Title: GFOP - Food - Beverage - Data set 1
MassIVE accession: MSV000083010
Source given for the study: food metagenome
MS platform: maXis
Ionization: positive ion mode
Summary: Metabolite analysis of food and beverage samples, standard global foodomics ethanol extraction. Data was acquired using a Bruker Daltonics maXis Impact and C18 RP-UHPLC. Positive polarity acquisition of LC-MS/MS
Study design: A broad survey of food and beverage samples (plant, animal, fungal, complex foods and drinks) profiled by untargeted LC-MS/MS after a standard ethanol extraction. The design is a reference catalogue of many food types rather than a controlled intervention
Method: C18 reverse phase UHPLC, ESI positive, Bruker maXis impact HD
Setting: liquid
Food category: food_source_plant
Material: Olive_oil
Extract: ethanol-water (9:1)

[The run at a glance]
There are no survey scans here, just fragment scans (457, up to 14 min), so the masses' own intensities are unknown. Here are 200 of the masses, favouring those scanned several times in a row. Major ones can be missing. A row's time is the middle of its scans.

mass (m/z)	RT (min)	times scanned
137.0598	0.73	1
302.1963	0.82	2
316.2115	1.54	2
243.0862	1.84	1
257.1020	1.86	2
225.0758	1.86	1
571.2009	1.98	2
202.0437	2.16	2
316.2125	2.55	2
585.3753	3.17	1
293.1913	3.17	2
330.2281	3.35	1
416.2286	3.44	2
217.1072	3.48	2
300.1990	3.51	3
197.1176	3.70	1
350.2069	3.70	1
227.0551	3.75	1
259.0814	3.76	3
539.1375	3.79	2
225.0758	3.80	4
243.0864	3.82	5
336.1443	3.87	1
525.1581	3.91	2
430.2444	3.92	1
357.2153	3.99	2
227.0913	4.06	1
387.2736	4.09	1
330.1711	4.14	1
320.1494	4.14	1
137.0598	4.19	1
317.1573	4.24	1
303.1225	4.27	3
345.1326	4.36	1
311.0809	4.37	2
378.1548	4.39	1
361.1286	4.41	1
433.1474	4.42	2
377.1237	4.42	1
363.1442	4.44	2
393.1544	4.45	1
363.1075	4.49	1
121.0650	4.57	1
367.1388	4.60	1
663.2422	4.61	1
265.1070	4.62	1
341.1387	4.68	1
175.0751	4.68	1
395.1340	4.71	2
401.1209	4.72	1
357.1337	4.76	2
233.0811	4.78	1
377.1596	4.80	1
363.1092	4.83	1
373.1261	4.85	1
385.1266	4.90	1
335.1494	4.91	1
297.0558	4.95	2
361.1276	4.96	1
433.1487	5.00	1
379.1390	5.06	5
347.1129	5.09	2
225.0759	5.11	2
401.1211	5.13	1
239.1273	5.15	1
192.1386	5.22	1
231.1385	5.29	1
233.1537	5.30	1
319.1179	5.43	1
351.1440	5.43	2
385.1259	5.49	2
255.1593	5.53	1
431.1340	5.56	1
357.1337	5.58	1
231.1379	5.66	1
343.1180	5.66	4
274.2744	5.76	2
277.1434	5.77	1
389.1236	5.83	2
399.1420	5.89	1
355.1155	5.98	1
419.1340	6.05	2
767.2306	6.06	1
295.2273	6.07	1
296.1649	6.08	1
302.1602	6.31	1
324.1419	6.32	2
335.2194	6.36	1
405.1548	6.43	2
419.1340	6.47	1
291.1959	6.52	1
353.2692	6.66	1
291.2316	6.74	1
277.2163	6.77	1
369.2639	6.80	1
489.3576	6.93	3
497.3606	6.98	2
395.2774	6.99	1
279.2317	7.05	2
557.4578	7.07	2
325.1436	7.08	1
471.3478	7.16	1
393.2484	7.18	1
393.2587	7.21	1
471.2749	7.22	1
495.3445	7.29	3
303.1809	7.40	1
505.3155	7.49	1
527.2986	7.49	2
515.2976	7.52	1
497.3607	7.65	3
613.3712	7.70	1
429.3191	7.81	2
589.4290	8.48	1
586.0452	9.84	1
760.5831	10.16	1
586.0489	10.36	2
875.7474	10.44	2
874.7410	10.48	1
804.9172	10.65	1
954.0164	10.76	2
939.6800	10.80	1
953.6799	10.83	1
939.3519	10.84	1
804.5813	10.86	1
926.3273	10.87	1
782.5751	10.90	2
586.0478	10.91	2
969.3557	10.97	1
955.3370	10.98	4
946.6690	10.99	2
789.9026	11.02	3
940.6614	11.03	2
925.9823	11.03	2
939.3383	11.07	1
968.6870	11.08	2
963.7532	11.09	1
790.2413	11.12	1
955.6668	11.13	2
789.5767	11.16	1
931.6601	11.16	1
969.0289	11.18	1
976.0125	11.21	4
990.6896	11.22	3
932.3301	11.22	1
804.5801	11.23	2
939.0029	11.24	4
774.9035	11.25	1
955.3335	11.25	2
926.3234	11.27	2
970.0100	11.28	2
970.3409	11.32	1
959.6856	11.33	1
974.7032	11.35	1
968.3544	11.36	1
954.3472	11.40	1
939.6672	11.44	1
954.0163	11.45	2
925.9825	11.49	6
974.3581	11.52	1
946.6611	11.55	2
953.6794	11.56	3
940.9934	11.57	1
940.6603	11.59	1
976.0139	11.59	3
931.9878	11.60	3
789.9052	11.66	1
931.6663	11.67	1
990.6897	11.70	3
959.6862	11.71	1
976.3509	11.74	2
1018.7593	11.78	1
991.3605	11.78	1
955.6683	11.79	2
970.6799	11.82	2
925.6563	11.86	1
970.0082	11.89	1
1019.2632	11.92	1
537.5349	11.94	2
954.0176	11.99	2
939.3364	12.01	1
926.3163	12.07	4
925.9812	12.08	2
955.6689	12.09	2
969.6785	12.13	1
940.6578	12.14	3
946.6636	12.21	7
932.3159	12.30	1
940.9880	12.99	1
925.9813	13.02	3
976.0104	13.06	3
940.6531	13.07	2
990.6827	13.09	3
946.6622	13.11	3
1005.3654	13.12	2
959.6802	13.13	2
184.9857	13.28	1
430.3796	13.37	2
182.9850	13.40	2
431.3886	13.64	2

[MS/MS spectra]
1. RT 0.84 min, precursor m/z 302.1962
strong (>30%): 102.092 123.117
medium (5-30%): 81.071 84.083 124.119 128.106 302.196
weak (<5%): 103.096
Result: Tentatively CC1(C)CC(OC(=O)CCC(=O)O)CC(C)(C)N1CCO (C15H27NO5, [M+H]+).
Peaks: 81.071 C6H9+; 102.092 C5H12NO+; 123.117 C9H15+; 128.106 C7H14NO+; 302.196 C15H28NO5+ (precursor)
Structure candidates for C15H27NO5 [M+H]+, most likely first: 0.66 CC1(C)CC(OC(=O)CCC(=O)O)CC(C)(C)N1CCO; 0.05 CC1(C)CC(O)CC(C)(C)N1CCOC(=O)CCC(=O)O; 0.04 CCON1C(C)(C)CC(OC(=O)CCC(=O)O)CC1(C)C; 0.03 CC(O)N1C(C)(C)CC(OC(=O)CCC(=O)O)CC1(C)C; 0.22 none of these

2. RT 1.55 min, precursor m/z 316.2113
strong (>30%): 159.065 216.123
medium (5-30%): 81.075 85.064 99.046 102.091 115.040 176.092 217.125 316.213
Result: Tentatively COC(=O)CCC(=O)OCCN1C(C)(C)CC(O)CC1(C)C (C16H29NO5, [M+H]+).
Peaks: 102.091 C5H12NO+; 115.040 C5H7O3+; 159.065 C7H11O4+; 176.092 C7H14NO4+; 216.123 C10H18NO4+; 316.213 C16H30NO5+ (precursor)
Structure candidates for C16H29NO5 [M+H]+, most likely first: 0.56 COC(=O)CCC(=O)OCCN1C(C)(C)CC(O)CC1(C)C; 0.06 C=C(CC(=O)OC)OOCCN1C(C)(C)CC(O)CC1(C)C; 0.03 COC(=O)CCC(=O)OCCN1C(C)(C)CCC(O)C1(C)C; 0.35 none of these

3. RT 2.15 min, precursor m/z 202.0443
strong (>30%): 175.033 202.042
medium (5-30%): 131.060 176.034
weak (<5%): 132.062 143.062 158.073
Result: Thiabendazole, C10H7N3S, [M+H]+, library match (level 2). SMILES c1ccc2[nH]c(-c3cscn3)nc2c1.
Peaks: 131.060 C8H7N2+; 143.062 C9H7N2+; 175.033 C9H7N2S+; 202.042 C10H8N3S+ (precursor)

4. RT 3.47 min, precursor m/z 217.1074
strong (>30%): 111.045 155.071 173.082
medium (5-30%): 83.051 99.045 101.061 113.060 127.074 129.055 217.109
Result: Tentatively Lactone G (AA-DEG), O=C1CCCCC(=O)OCCOCCO1 (C10H16O5, [M+H]+).
Peaks: 99.045 C5H7O2+; 111.045 C6H7O2+; 113.060 C6H9O2+; 129.055 C6H9O3+; 155.071 C8H11O3+; 173.082 C8H13O4+; 217.109 C10H17O5+ (precursor)
Structure candidates for C10H16O5 [M+H]+, most likely first: 0.61 Lactone G (AA-DEG), O=C1CCCCC(=O)OCCOCCO1; 0.39 none of these

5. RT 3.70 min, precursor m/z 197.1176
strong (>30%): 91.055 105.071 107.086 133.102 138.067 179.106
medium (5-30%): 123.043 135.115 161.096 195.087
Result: Tentatively Loliolide, CC1(C)CC(O)CC2(C)OC(=O)C=C12 (C11H16O3, [M+H]+). A better scan would help confirm this.
Peaks: 105.071 C8H9+; 107.086 C8H11+; 133.102 C10H13+; 138.067 C8H10O2+•; 161.096 C11H13O+
Structure candidates for C11H16O3 [M+H]+, most likely first: 0.61 Loliolide, CC1(C)CC(O)CC2(C)OC(=O)C=C12; 0.05 CC1(C)CC2=CC(=O)OC2C(C)(O)C1; 0.34 none of these

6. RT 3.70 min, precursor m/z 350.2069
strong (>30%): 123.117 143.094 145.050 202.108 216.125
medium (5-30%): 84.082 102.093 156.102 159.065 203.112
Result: [M+H]+ of C18H27N3O4; a weak lead is Ile-Ala-Phe, CCC(C)C(N)C(=O)NC(C)C(=O)NC(Cc1ccccc1)C(=O)O or something close to it. A better scan would help confirm this.
Peaks: 123.117 C9H15+; 145.050 C6H9O4+; 156.102 C8H14NO2+; 159.065 C7H11O4+; 202.108 C9H16NO4+

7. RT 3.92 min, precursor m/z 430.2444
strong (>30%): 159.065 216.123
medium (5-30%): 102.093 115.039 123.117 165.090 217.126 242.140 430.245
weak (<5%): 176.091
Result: [M+H]+ of C21H35NO8, probably COC(=O)CCC(=O)OCCN1C(C)(C)CC(OC(=O)CCC(=O)OC)CC1(C)C.
Peaks: 115.039 C5H7O3+ (piece *C(=O)CCC(=O)OC); 123.117 C9H15+; 159.065 C7H11O4+ (piece *CCOC(=O)CCC(=O)OC); 165.090 C10H13O2+; 176.091 C7H14NO4+; 216.123 C10H18NO4+; 430.245 C21H36NO8+ (precursor)
Structure candidates for C21H35NO8 [M+H]+, most likely first: 0.77 COC(=O)CCC(=O)OCCN1C(C)(C)CC(OC(=O)CCC(=O)OC)CC1(C)C; 0.23 none of these

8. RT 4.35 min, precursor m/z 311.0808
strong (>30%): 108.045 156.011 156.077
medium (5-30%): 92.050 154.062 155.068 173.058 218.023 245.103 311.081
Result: [M+H]+ of C12H14N4O4S, probably Sulfadimethoxine, COc1cc(NS(=O)(=O)c2ccc(N)cc2)nc(OC)n1. Likely class: Benzene and substituted derivatives.
Peaks: 92.050 C6H6N+ (piece *c1ccc(N)cc1); 108.045 C6H6NO+; 154.062 C6H8N3O2+ (piece *Nc1cc(OC)nc(OC)n1); 156.011 C6H6NO2S+ (piece *S(=O)(=O)c1ccc(N)cc1); 156.077 C6H10N3O2+ (piece *Nc1cc(OC)nc(OC)n1); 218.023 C6H8N3O4S+ (piece *S(=O)(=O)Nc1cc(OC)nc(OC)n1); 245.103 C12H13N4O2+; 311.081 C12H15N4O4S+ (precursor)
Structure candidates for C12H14N4O4S [M+H]+, most likely first: 0.79 Sulfadimethoxine, COc1cc(NS(=O)(=O)c2ccc(N)cc2)nc(OC)n1; 0.09 sulphamoprine, COc1cc(OC)nc(NS(=O)(=O)c2ccc(N)cc2)n1; 0.05 Sulfadoxine, COc1ncnc(NS(=O)(=O)c2ccc(N)cc2)c1OC; 0.07 none of these

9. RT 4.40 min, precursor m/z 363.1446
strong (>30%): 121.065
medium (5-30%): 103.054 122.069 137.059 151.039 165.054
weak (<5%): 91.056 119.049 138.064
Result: [M+H]+ of C19H22O7; a weak lead is COC(=O)C1=COC(C)C(C=O)C1CC(=O)OCCc1ccc(O)cc1 or something close to it.
Peaks: 103.054 C8H7+; 121.065 C8H9O+; 137.059 C8H9O2+; 151.039 C8H7O3+

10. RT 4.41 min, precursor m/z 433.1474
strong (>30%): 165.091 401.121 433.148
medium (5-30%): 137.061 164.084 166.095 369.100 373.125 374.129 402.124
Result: Tentatively COC(=O)C1=COC(C)C(C(O)OC)C1CC(=O)OCCc1ccc(O)c(O)c1 (C20H26O9, [M+Na]+). A better scan would help confirm this.
Peaks: 137.061 C8H9O2+; 165.091 C10H13O2+; 373.125 C18H22NaO7+; 401.121 C19H22NaO8+; 433.148 C20H26NaO9+ (precursor)
Structure candidates for C20H26O9 [M+Na]+, most likely first: 0.59 COC(=O)C1=COC(C)C(C(O)OC)C1CC(=O)OCCc1ccc(O)c(O)c1; 0.07 COC(=O)C1C(OC)OC(OC)C2C(C)(O)C(OC(=O)c3ccccc3)CC12O; 0.34 none of these

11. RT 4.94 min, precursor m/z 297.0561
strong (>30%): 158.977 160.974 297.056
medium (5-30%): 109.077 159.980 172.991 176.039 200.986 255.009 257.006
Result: C14H14Cl2N2O, seen as [M+H]+; assigned to imazalil, C=CCOC(Cn1ccnc1)c1ccc(Cl)cc1Cl.
Peaks: 109.077 C6H9N2+; 158.977 C7H5Cl2+; 172.991 C8H7Cl2+; 176.039 C11H9Cl+•; 255.009 C11H9Cl2N2O+; 297.056 C14H15Cl2N2O+ (precursor)
Structure candidates for C14H14Cl2N2O [M+H]+, most likely first: 1.00 imazalil, C=CCOC(Cn1ccnc1)c1ccc(Cl)cc1Cl; 0.00 none of these

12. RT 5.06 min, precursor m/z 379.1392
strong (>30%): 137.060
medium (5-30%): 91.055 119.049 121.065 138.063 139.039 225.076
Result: Likely formula C19H22O8 ([M+H]+, ion C19H23O8+).
Peaks: 91.055 C7H7+; 119.049 C8H7O+; 121.065 C8H9O+; 137.060 C8H9O2+; 139.039 C7H7O3+; 225.076 C11H13O5+

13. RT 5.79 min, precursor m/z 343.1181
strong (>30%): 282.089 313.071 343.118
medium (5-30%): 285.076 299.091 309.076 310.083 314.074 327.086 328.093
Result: Putatively Scutellarein tetramethyl ether (C19H18O6, [M+H]+): COc1ccc(-c2cc(=O)c3c(OC)c(OC)c(OC)cc3o2)cc1.
Peaks: 282.089 C17H14O4+•; 285.076 C16H13O5+; 299.091 C17H15O5+; 309.076 C18H13O5+; 310.083 C18H14O5+•; 313.071 C17H13O6+; 327.086 C18H15O6+; 343.118 C19H19O6+ (precursor)

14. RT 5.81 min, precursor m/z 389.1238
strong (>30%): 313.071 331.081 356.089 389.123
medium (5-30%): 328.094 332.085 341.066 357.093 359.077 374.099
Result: Level 3: C20H20O8 | [M+H]+ | Artemetin or isomer | COc1ccc(-c2oc3cc(OC)c(OC)c(O)c3c(=O)c2OC)cc1OC.
Peaks: 313.071 C17H13O6+; 328.094 C18H16O6+•; 331.081 C17H15O7+; 341.066 C18H13O7+; 356.089 C19H16O7+•; 359.077 C18H15O8+; 374.099 C19H18O8+•; 389.123 C20H21O8+ (precursor)

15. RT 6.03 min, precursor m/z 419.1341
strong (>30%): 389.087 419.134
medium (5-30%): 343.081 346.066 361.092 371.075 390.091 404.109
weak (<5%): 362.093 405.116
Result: [M+H]+ of C21H22O9; a weak lead is 7-Hydroxy-3,3',4',5,6,8-hexamethoxyflavone, COc1ccc(-c2oc3c(OC)c(O)c(OC)c(OC)c3c(=O)c2OC)cc1OC or something close to it.
Peaks: 343.081 C18H15O7+; 361.092 C18H17O8+; 389.087 C19H17O9+; 404.109 C20H20O9+•; 419.134 C21H23O9+ (precursor)

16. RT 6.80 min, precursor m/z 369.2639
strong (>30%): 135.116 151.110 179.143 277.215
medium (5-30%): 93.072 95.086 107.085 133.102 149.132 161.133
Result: Tentatively the lipid MG 18:3;O (C21H36O5, [M+H]+). A better scan would help confirm this.
Peaks: 95.086 C7H11+; 107.085 C8H11+; 133.102 C10H13+; 149.132 C11H17+; 161.133 C12H17+; 179.143 C12H19O+

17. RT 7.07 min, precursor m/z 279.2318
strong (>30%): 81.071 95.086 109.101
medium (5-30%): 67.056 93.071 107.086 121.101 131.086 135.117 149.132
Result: Likely the lipid FA 18:3 (C18H30O2, [M+H]+).
Peaks: 81.071 C6H9+; 93.071 C7H9+; 95.086 C7H11+; 107.086 C8H11+; 109.101 C8H13+; 121.101 C9H13+; 131.086 C10H11+; 135.117 C10H15+; 149.132 C11H17+

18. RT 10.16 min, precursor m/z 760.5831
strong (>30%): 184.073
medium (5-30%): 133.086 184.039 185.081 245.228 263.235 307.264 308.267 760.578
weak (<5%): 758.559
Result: Fragments are those of a phosphatidylcholine. Mass fits PC 34:1, C42H82NO8P, as [M+H]+.
Peaks: 184.039 C11H6NO2+; 184.073 C5H15NO4P+; 185.081 C9H13O4+; 245.228 C18H29+; 307.264 C20H35O2+

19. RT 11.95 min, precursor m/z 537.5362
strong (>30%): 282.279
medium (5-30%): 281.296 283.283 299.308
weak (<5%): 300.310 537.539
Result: [M+H]+ of C34H68N2O2; a weak lead is N-[2-(hexadecanoylamino)ethyl]hexadecanamide, CCCCCCCCCCCCCCCC(=O)NCCNC(=O)CCCCCCCCCCCCCCC or something close to it. Likely class: Fatty Acyls.
Peaks: 281.296 C18H37N2+; 282.279 C18H36NO+; 537.539 C34H69N2O2+ (precursor)

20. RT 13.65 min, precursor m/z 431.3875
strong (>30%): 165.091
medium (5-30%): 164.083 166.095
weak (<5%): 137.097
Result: [M+H]+ of C29H50O2: alpha-Tocopherol, Cc1c(C)c2c(c(C)c1O)CCC(C)(CCCC(C)CCCC(C)CCCC(C)C)O2, or an isomer much like it. Likely class: Prenol lipids.
Peaks: 137.097 C9H13O+; 164.083 C10H12O2+•; 165.091 C10H13O2+

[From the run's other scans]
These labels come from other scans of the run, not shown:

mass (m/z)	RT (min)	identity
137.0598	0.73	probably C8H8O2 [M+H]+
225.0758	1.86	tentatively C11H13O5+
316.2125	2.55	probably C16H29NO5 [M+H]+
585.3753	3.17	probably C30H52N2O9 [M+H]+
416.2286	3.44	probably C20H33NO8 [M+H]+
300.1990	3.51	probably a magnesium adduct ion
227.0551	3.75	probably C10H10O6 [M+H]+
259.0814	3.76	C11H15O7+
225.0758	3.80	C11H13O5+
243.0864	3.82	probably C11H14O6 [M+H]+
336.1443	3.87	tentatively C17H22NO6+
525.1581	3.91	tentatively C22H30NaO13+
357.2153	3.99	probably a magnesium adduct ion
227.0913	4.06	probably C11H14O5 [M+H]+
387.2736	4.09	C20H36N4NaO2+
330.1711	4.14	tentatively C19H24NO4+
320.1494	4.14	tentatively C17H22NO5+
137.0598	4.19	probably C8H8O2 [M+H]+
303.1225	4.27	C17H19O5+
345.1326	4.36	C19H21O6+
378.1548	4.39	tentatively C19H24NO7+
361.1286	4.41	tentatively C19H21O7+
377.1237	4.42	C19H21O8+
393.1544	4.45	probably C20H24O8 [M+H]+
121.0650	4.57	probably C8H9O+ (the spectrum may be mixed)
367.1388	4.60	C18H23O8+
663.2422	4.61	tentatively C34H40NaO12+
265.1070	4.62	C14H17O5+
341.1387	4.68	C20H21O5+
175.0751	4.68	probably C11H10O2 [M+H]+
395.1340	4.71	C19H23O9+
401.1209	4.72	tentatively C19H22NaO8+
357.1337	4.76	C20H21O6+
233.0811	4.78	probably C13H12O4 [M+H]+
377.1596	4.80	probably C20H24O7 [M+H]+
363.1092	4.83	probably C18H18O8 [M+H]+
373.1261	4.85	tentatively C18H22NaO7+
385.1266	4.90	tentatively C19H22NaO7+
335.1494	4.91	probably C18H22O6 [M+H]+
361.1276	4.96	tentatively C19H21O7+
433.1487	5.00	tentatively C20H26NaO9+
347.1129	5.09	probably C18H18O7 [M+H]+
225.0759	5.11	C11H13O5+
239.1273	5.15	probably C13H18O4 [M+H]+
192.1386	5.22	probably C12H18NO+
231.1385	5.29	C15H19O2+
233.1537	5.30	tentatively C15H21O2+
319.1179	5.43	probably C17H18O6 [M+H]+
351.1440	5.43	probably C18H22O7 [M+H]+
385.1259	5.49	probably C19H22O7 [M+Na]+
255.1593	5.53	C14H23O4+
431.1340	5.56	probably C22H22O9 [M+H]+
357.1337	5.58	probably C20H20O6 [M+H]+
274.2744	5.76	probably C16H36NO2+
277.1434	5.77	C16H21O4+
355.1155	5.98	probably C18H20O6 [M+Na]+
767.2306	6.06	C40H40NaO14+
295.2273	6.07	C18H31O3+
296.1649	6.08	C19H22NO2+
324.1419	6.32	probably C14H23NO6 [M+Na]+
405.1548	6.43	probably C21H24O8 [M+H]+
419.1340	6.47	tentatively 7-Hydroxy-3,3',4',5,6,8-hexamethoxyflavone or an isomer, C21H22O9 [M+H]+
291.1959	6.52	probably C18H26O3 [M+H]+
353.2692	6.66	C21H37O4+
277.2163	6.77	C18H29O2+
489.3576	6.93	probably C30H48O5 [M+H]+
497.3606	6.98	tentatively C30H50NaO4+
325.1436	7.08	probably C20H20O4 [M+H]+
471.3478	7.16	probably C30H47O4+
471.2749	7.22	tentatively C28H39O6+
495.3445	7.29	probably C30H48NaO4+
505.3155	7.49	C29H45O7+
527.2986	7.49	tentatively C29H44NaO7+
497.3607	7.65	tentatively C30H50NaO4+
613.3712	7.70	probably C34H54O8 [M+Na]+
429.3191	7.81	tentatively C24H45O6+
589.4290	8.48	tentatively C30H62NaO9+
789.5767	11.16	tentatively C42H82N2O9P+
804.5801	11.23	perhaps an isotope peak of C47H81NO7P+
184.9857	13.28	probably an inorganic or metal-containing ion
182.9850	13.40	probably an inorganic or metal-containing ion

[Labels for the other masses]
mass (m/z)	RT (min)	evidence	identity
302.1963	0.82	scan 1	tentatively CC1(C)CC(OC(=O)CCC(=O)O)CC(C)(C)N1CCO, C15H27NO5 [M+H]+, usually a lab contaminant
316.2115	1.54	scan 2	tentatively COC(=O)CCC(=O)OCCN1C(C)(C)CC(O)CC1(C)C, C16H29NO5 [M+H]+, usually a lab contaminant
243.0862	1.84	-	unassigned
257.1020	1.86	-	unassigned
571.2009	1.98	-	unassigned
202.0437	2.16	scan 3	putatively Thiabendazole, C10H7N3S [M+H]+
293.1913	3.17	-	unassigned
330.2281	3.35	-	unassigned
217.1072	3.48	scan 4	tentatively Lactone G (AA-DEG), C10H16O5 [M+H]+, usually a lab contaminant
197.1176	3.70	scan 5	tentatively Loliolide, C11H16O3 [M+H]+
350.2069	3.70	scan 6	tentatively Ile-Ala-Phe or an isomer, C18H27N3O4 [M+H]+
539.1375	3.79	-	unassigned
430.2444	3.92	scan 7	likely COC(=O)CCC(=O)OCCN1C(C)(C)CC(OC(=O)CCC(=O)OC)CC1(C)C, C21H35NO8 [M+H]+, usually a lab contaminant
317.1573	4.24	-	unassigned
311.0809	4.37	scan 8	likely Sulfadimethoxine, C12H14N4O4S [M+H]+, often an added standard
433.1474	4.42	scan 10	tentatively COC(=O)C1=COC(C)C(C(O)OC)C1CC(=O)OCCc1ccc(O)c(O)c1, C20H26O9 [M+Na]+
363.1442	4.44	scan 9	tentatively COC(=O)C1=COC(C)C(C=O)C1CC(=O)OCCc1ccc(O)cc1 or an isomer, C19H22O7 [M+H]+
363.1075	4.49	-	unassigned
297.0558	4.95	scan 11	imazalil, C14H14Cl2N2O [M+H]+
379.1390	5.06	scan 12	probably C19H22O8 [M+H]+
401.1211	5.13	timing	probably [M+Na]+ of the molecule that gives 379.1390 (C19H22O8)
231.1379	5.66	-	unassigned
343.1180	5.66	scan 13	putatively Scutellarein tetramethyl ether, C19H18O6 [M+H]+
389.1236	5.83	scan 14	tentatively Artemetin or an isomer, C20H20O8 [M+H]+
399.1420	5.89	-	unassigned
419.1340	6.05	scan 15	tentatively 7-Hydroxy-3,3',4',5,6,8-hexamethoxyflavone or an isomer, C21H22O9 [M+H]+
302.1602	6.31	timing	probably [M+H]+ of the molecule that gives 324.1419 (C14H23NO6)
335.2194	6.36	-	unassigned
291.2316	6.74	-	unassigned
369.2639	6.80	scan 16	tentatively MG 18:3;O, C21H36O5 [M+H]+
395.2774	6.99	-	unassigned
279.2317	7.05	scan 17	likely FA 18:3, C18H30O2 [M+H]+
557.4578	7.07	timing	probably [2M+H]+ of the molecule that gives 279.2317 (likely FA 18:3)
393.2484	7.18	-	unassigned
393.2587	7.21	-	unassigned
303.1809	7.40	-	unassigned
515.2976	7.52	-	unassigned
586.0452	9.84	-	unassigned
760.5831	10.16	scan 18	PC 34:1, C42H82NO8P [M+H]+
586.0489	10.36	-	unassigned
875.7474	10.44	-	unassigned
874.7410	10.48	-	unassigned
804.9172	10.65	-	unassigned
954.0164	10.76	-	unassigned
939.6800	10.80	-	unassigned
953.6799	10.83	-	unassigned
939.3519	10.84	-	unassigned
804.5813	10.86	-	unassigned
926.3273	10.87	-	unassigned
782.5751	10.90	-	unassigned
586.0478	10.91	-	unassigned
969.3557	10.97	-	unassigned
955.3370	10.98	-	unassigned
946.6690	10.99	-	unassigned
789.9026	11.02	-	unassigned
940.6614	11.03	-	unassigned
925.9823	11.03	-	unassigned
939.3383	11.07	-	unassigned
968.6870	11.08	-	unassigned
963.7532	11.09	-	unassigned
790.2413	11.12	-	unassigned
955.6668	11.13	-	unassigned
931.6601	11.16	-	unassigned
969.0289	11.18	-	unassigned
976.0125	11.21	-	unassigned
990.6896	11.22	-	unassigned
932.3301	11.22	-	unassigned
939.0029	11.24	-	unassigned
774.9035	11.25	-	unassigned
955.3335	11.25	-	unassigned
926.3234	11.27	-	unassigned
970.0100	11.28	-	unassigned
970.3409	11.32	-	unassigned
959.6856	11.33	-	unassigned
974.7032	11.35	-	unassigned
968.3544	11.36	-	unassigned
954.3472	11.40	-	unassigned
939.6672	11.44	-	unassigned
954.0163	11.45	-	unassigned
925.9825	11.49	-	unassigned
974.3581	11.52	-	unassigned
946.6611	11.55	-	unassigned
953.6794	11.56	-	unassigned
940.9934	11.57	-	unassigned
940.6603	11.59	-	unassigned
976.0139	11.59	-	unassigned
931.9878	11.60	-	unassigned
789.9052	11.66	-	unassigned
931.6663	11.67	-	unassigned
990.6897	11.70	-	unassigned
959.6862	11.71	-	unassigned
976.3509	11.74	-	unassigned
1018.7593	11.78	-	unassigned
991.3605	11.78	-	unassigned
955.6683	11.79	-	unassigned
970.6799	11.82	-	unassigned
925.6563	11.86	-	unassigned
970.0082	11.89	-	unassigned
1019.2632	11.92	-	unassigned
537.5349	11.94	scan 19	tentatively N-[2-(hexadecanoylamino)ethyl]hexadecanamide or an isomer, C34H68N2O2 [M+H]+, usually a lab contaminant
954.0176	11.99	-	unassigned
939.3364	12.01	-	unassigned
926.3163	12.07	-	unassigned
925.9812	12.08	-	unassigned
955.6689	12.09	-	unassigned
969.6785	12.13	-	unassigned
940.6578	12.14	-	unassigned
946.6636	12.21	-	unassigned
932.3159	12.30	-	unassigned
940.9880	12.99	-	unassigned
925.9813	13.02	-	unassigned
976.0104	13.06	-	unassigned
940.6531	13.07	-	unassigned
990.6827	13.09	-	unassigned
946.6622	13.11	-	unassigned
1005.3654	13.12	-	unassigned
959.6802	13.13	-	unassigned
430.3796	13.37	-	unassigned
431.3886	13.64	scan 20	alpha-Tocopherol or an isomer, C29H50O2 [M+H]+

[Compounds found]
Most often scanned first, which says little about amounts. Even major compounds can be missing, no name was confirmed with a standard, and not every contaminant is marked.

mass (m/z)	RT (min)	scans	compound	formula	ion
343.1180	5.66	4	putatively Scutellarein tetramethyl ether	C19H18O6	[M+H]+
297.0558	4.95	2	imazalil	C14H14Cl2N2O	[M+H]+
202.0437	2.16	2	putatively Thiabendazole	C10H7N3S	[M+H]+
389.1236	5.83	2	tentatively Artemetin or an isomer	C20H20O8	[M+H]+
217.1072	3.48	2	tentatively Lactone G (AA-DEG), usually a lab contaminant	C10H16O5	[M+H]+
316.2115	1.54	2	tentatively COC(=O)CCC(=O)OCCN1C(C)(C)CC(O)CC1(C)C, usually a lab contaminant	C16H29NO5	[M+H]+
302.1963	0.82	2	tentatively CC1(C)CC(OC(=O)CCC(=O)O)CC(C)(C)N1CCO, usually a lab contaminant	C15H27NO5	[M+H]+
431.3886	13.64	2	alpha-Tocopherol or an isomer	C29H50O2	[M+H]+
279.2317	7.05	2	likely FA 18:3	C18H30O2	[M+H]+
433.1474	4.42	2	tentatively COC(=O)C1=COC(C)C(C(O)OC)C1CC(=O)OCCc1ccc(O)c(O)c1	C20H26O9	[M+Na]+
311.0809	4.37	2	likely Sulfadimethoxine, often an added standard	C12H14N4O4S	[M+H]+
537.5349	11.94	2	tentatively N-[2-(hexadecanoylamino)ethyl]hexadecanamide or an isomer, usually a lab contaminant	C34H68N2O2	[M+H]+
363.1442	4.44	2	tentatively COC(=O)C1=COC(C)C(C=O)C1CC(=O)OCCc1ccc(O)cc1 or an isomer	C19H22O7	[M+H]+
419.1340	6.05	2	tentatively 7-Hydroxy-3,3',4',5,6,8-hexamethoxyflavone or an isomer	C21H22O9	[M+H]+
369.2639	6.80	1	tentatively MG 18:3;O	C21H36O5	[M+H]+
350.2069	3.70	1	tentatively Ile-Ala-Phe or an isomer	C18H27N3O4	[M+H]+
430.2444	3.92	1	likely COC(=O)CCC(=O)OCCN1C(C)(C)CC(OC(=O)CCC(=O)OC)CC1(C)C, usually a lab contaminant	C21H35NO8	[M+H]+
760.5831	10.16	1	PC 34:1	C42H82NO8P	[M+H]+
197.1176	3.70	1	tentatively Loliolide	C11H16O3	[M+H]+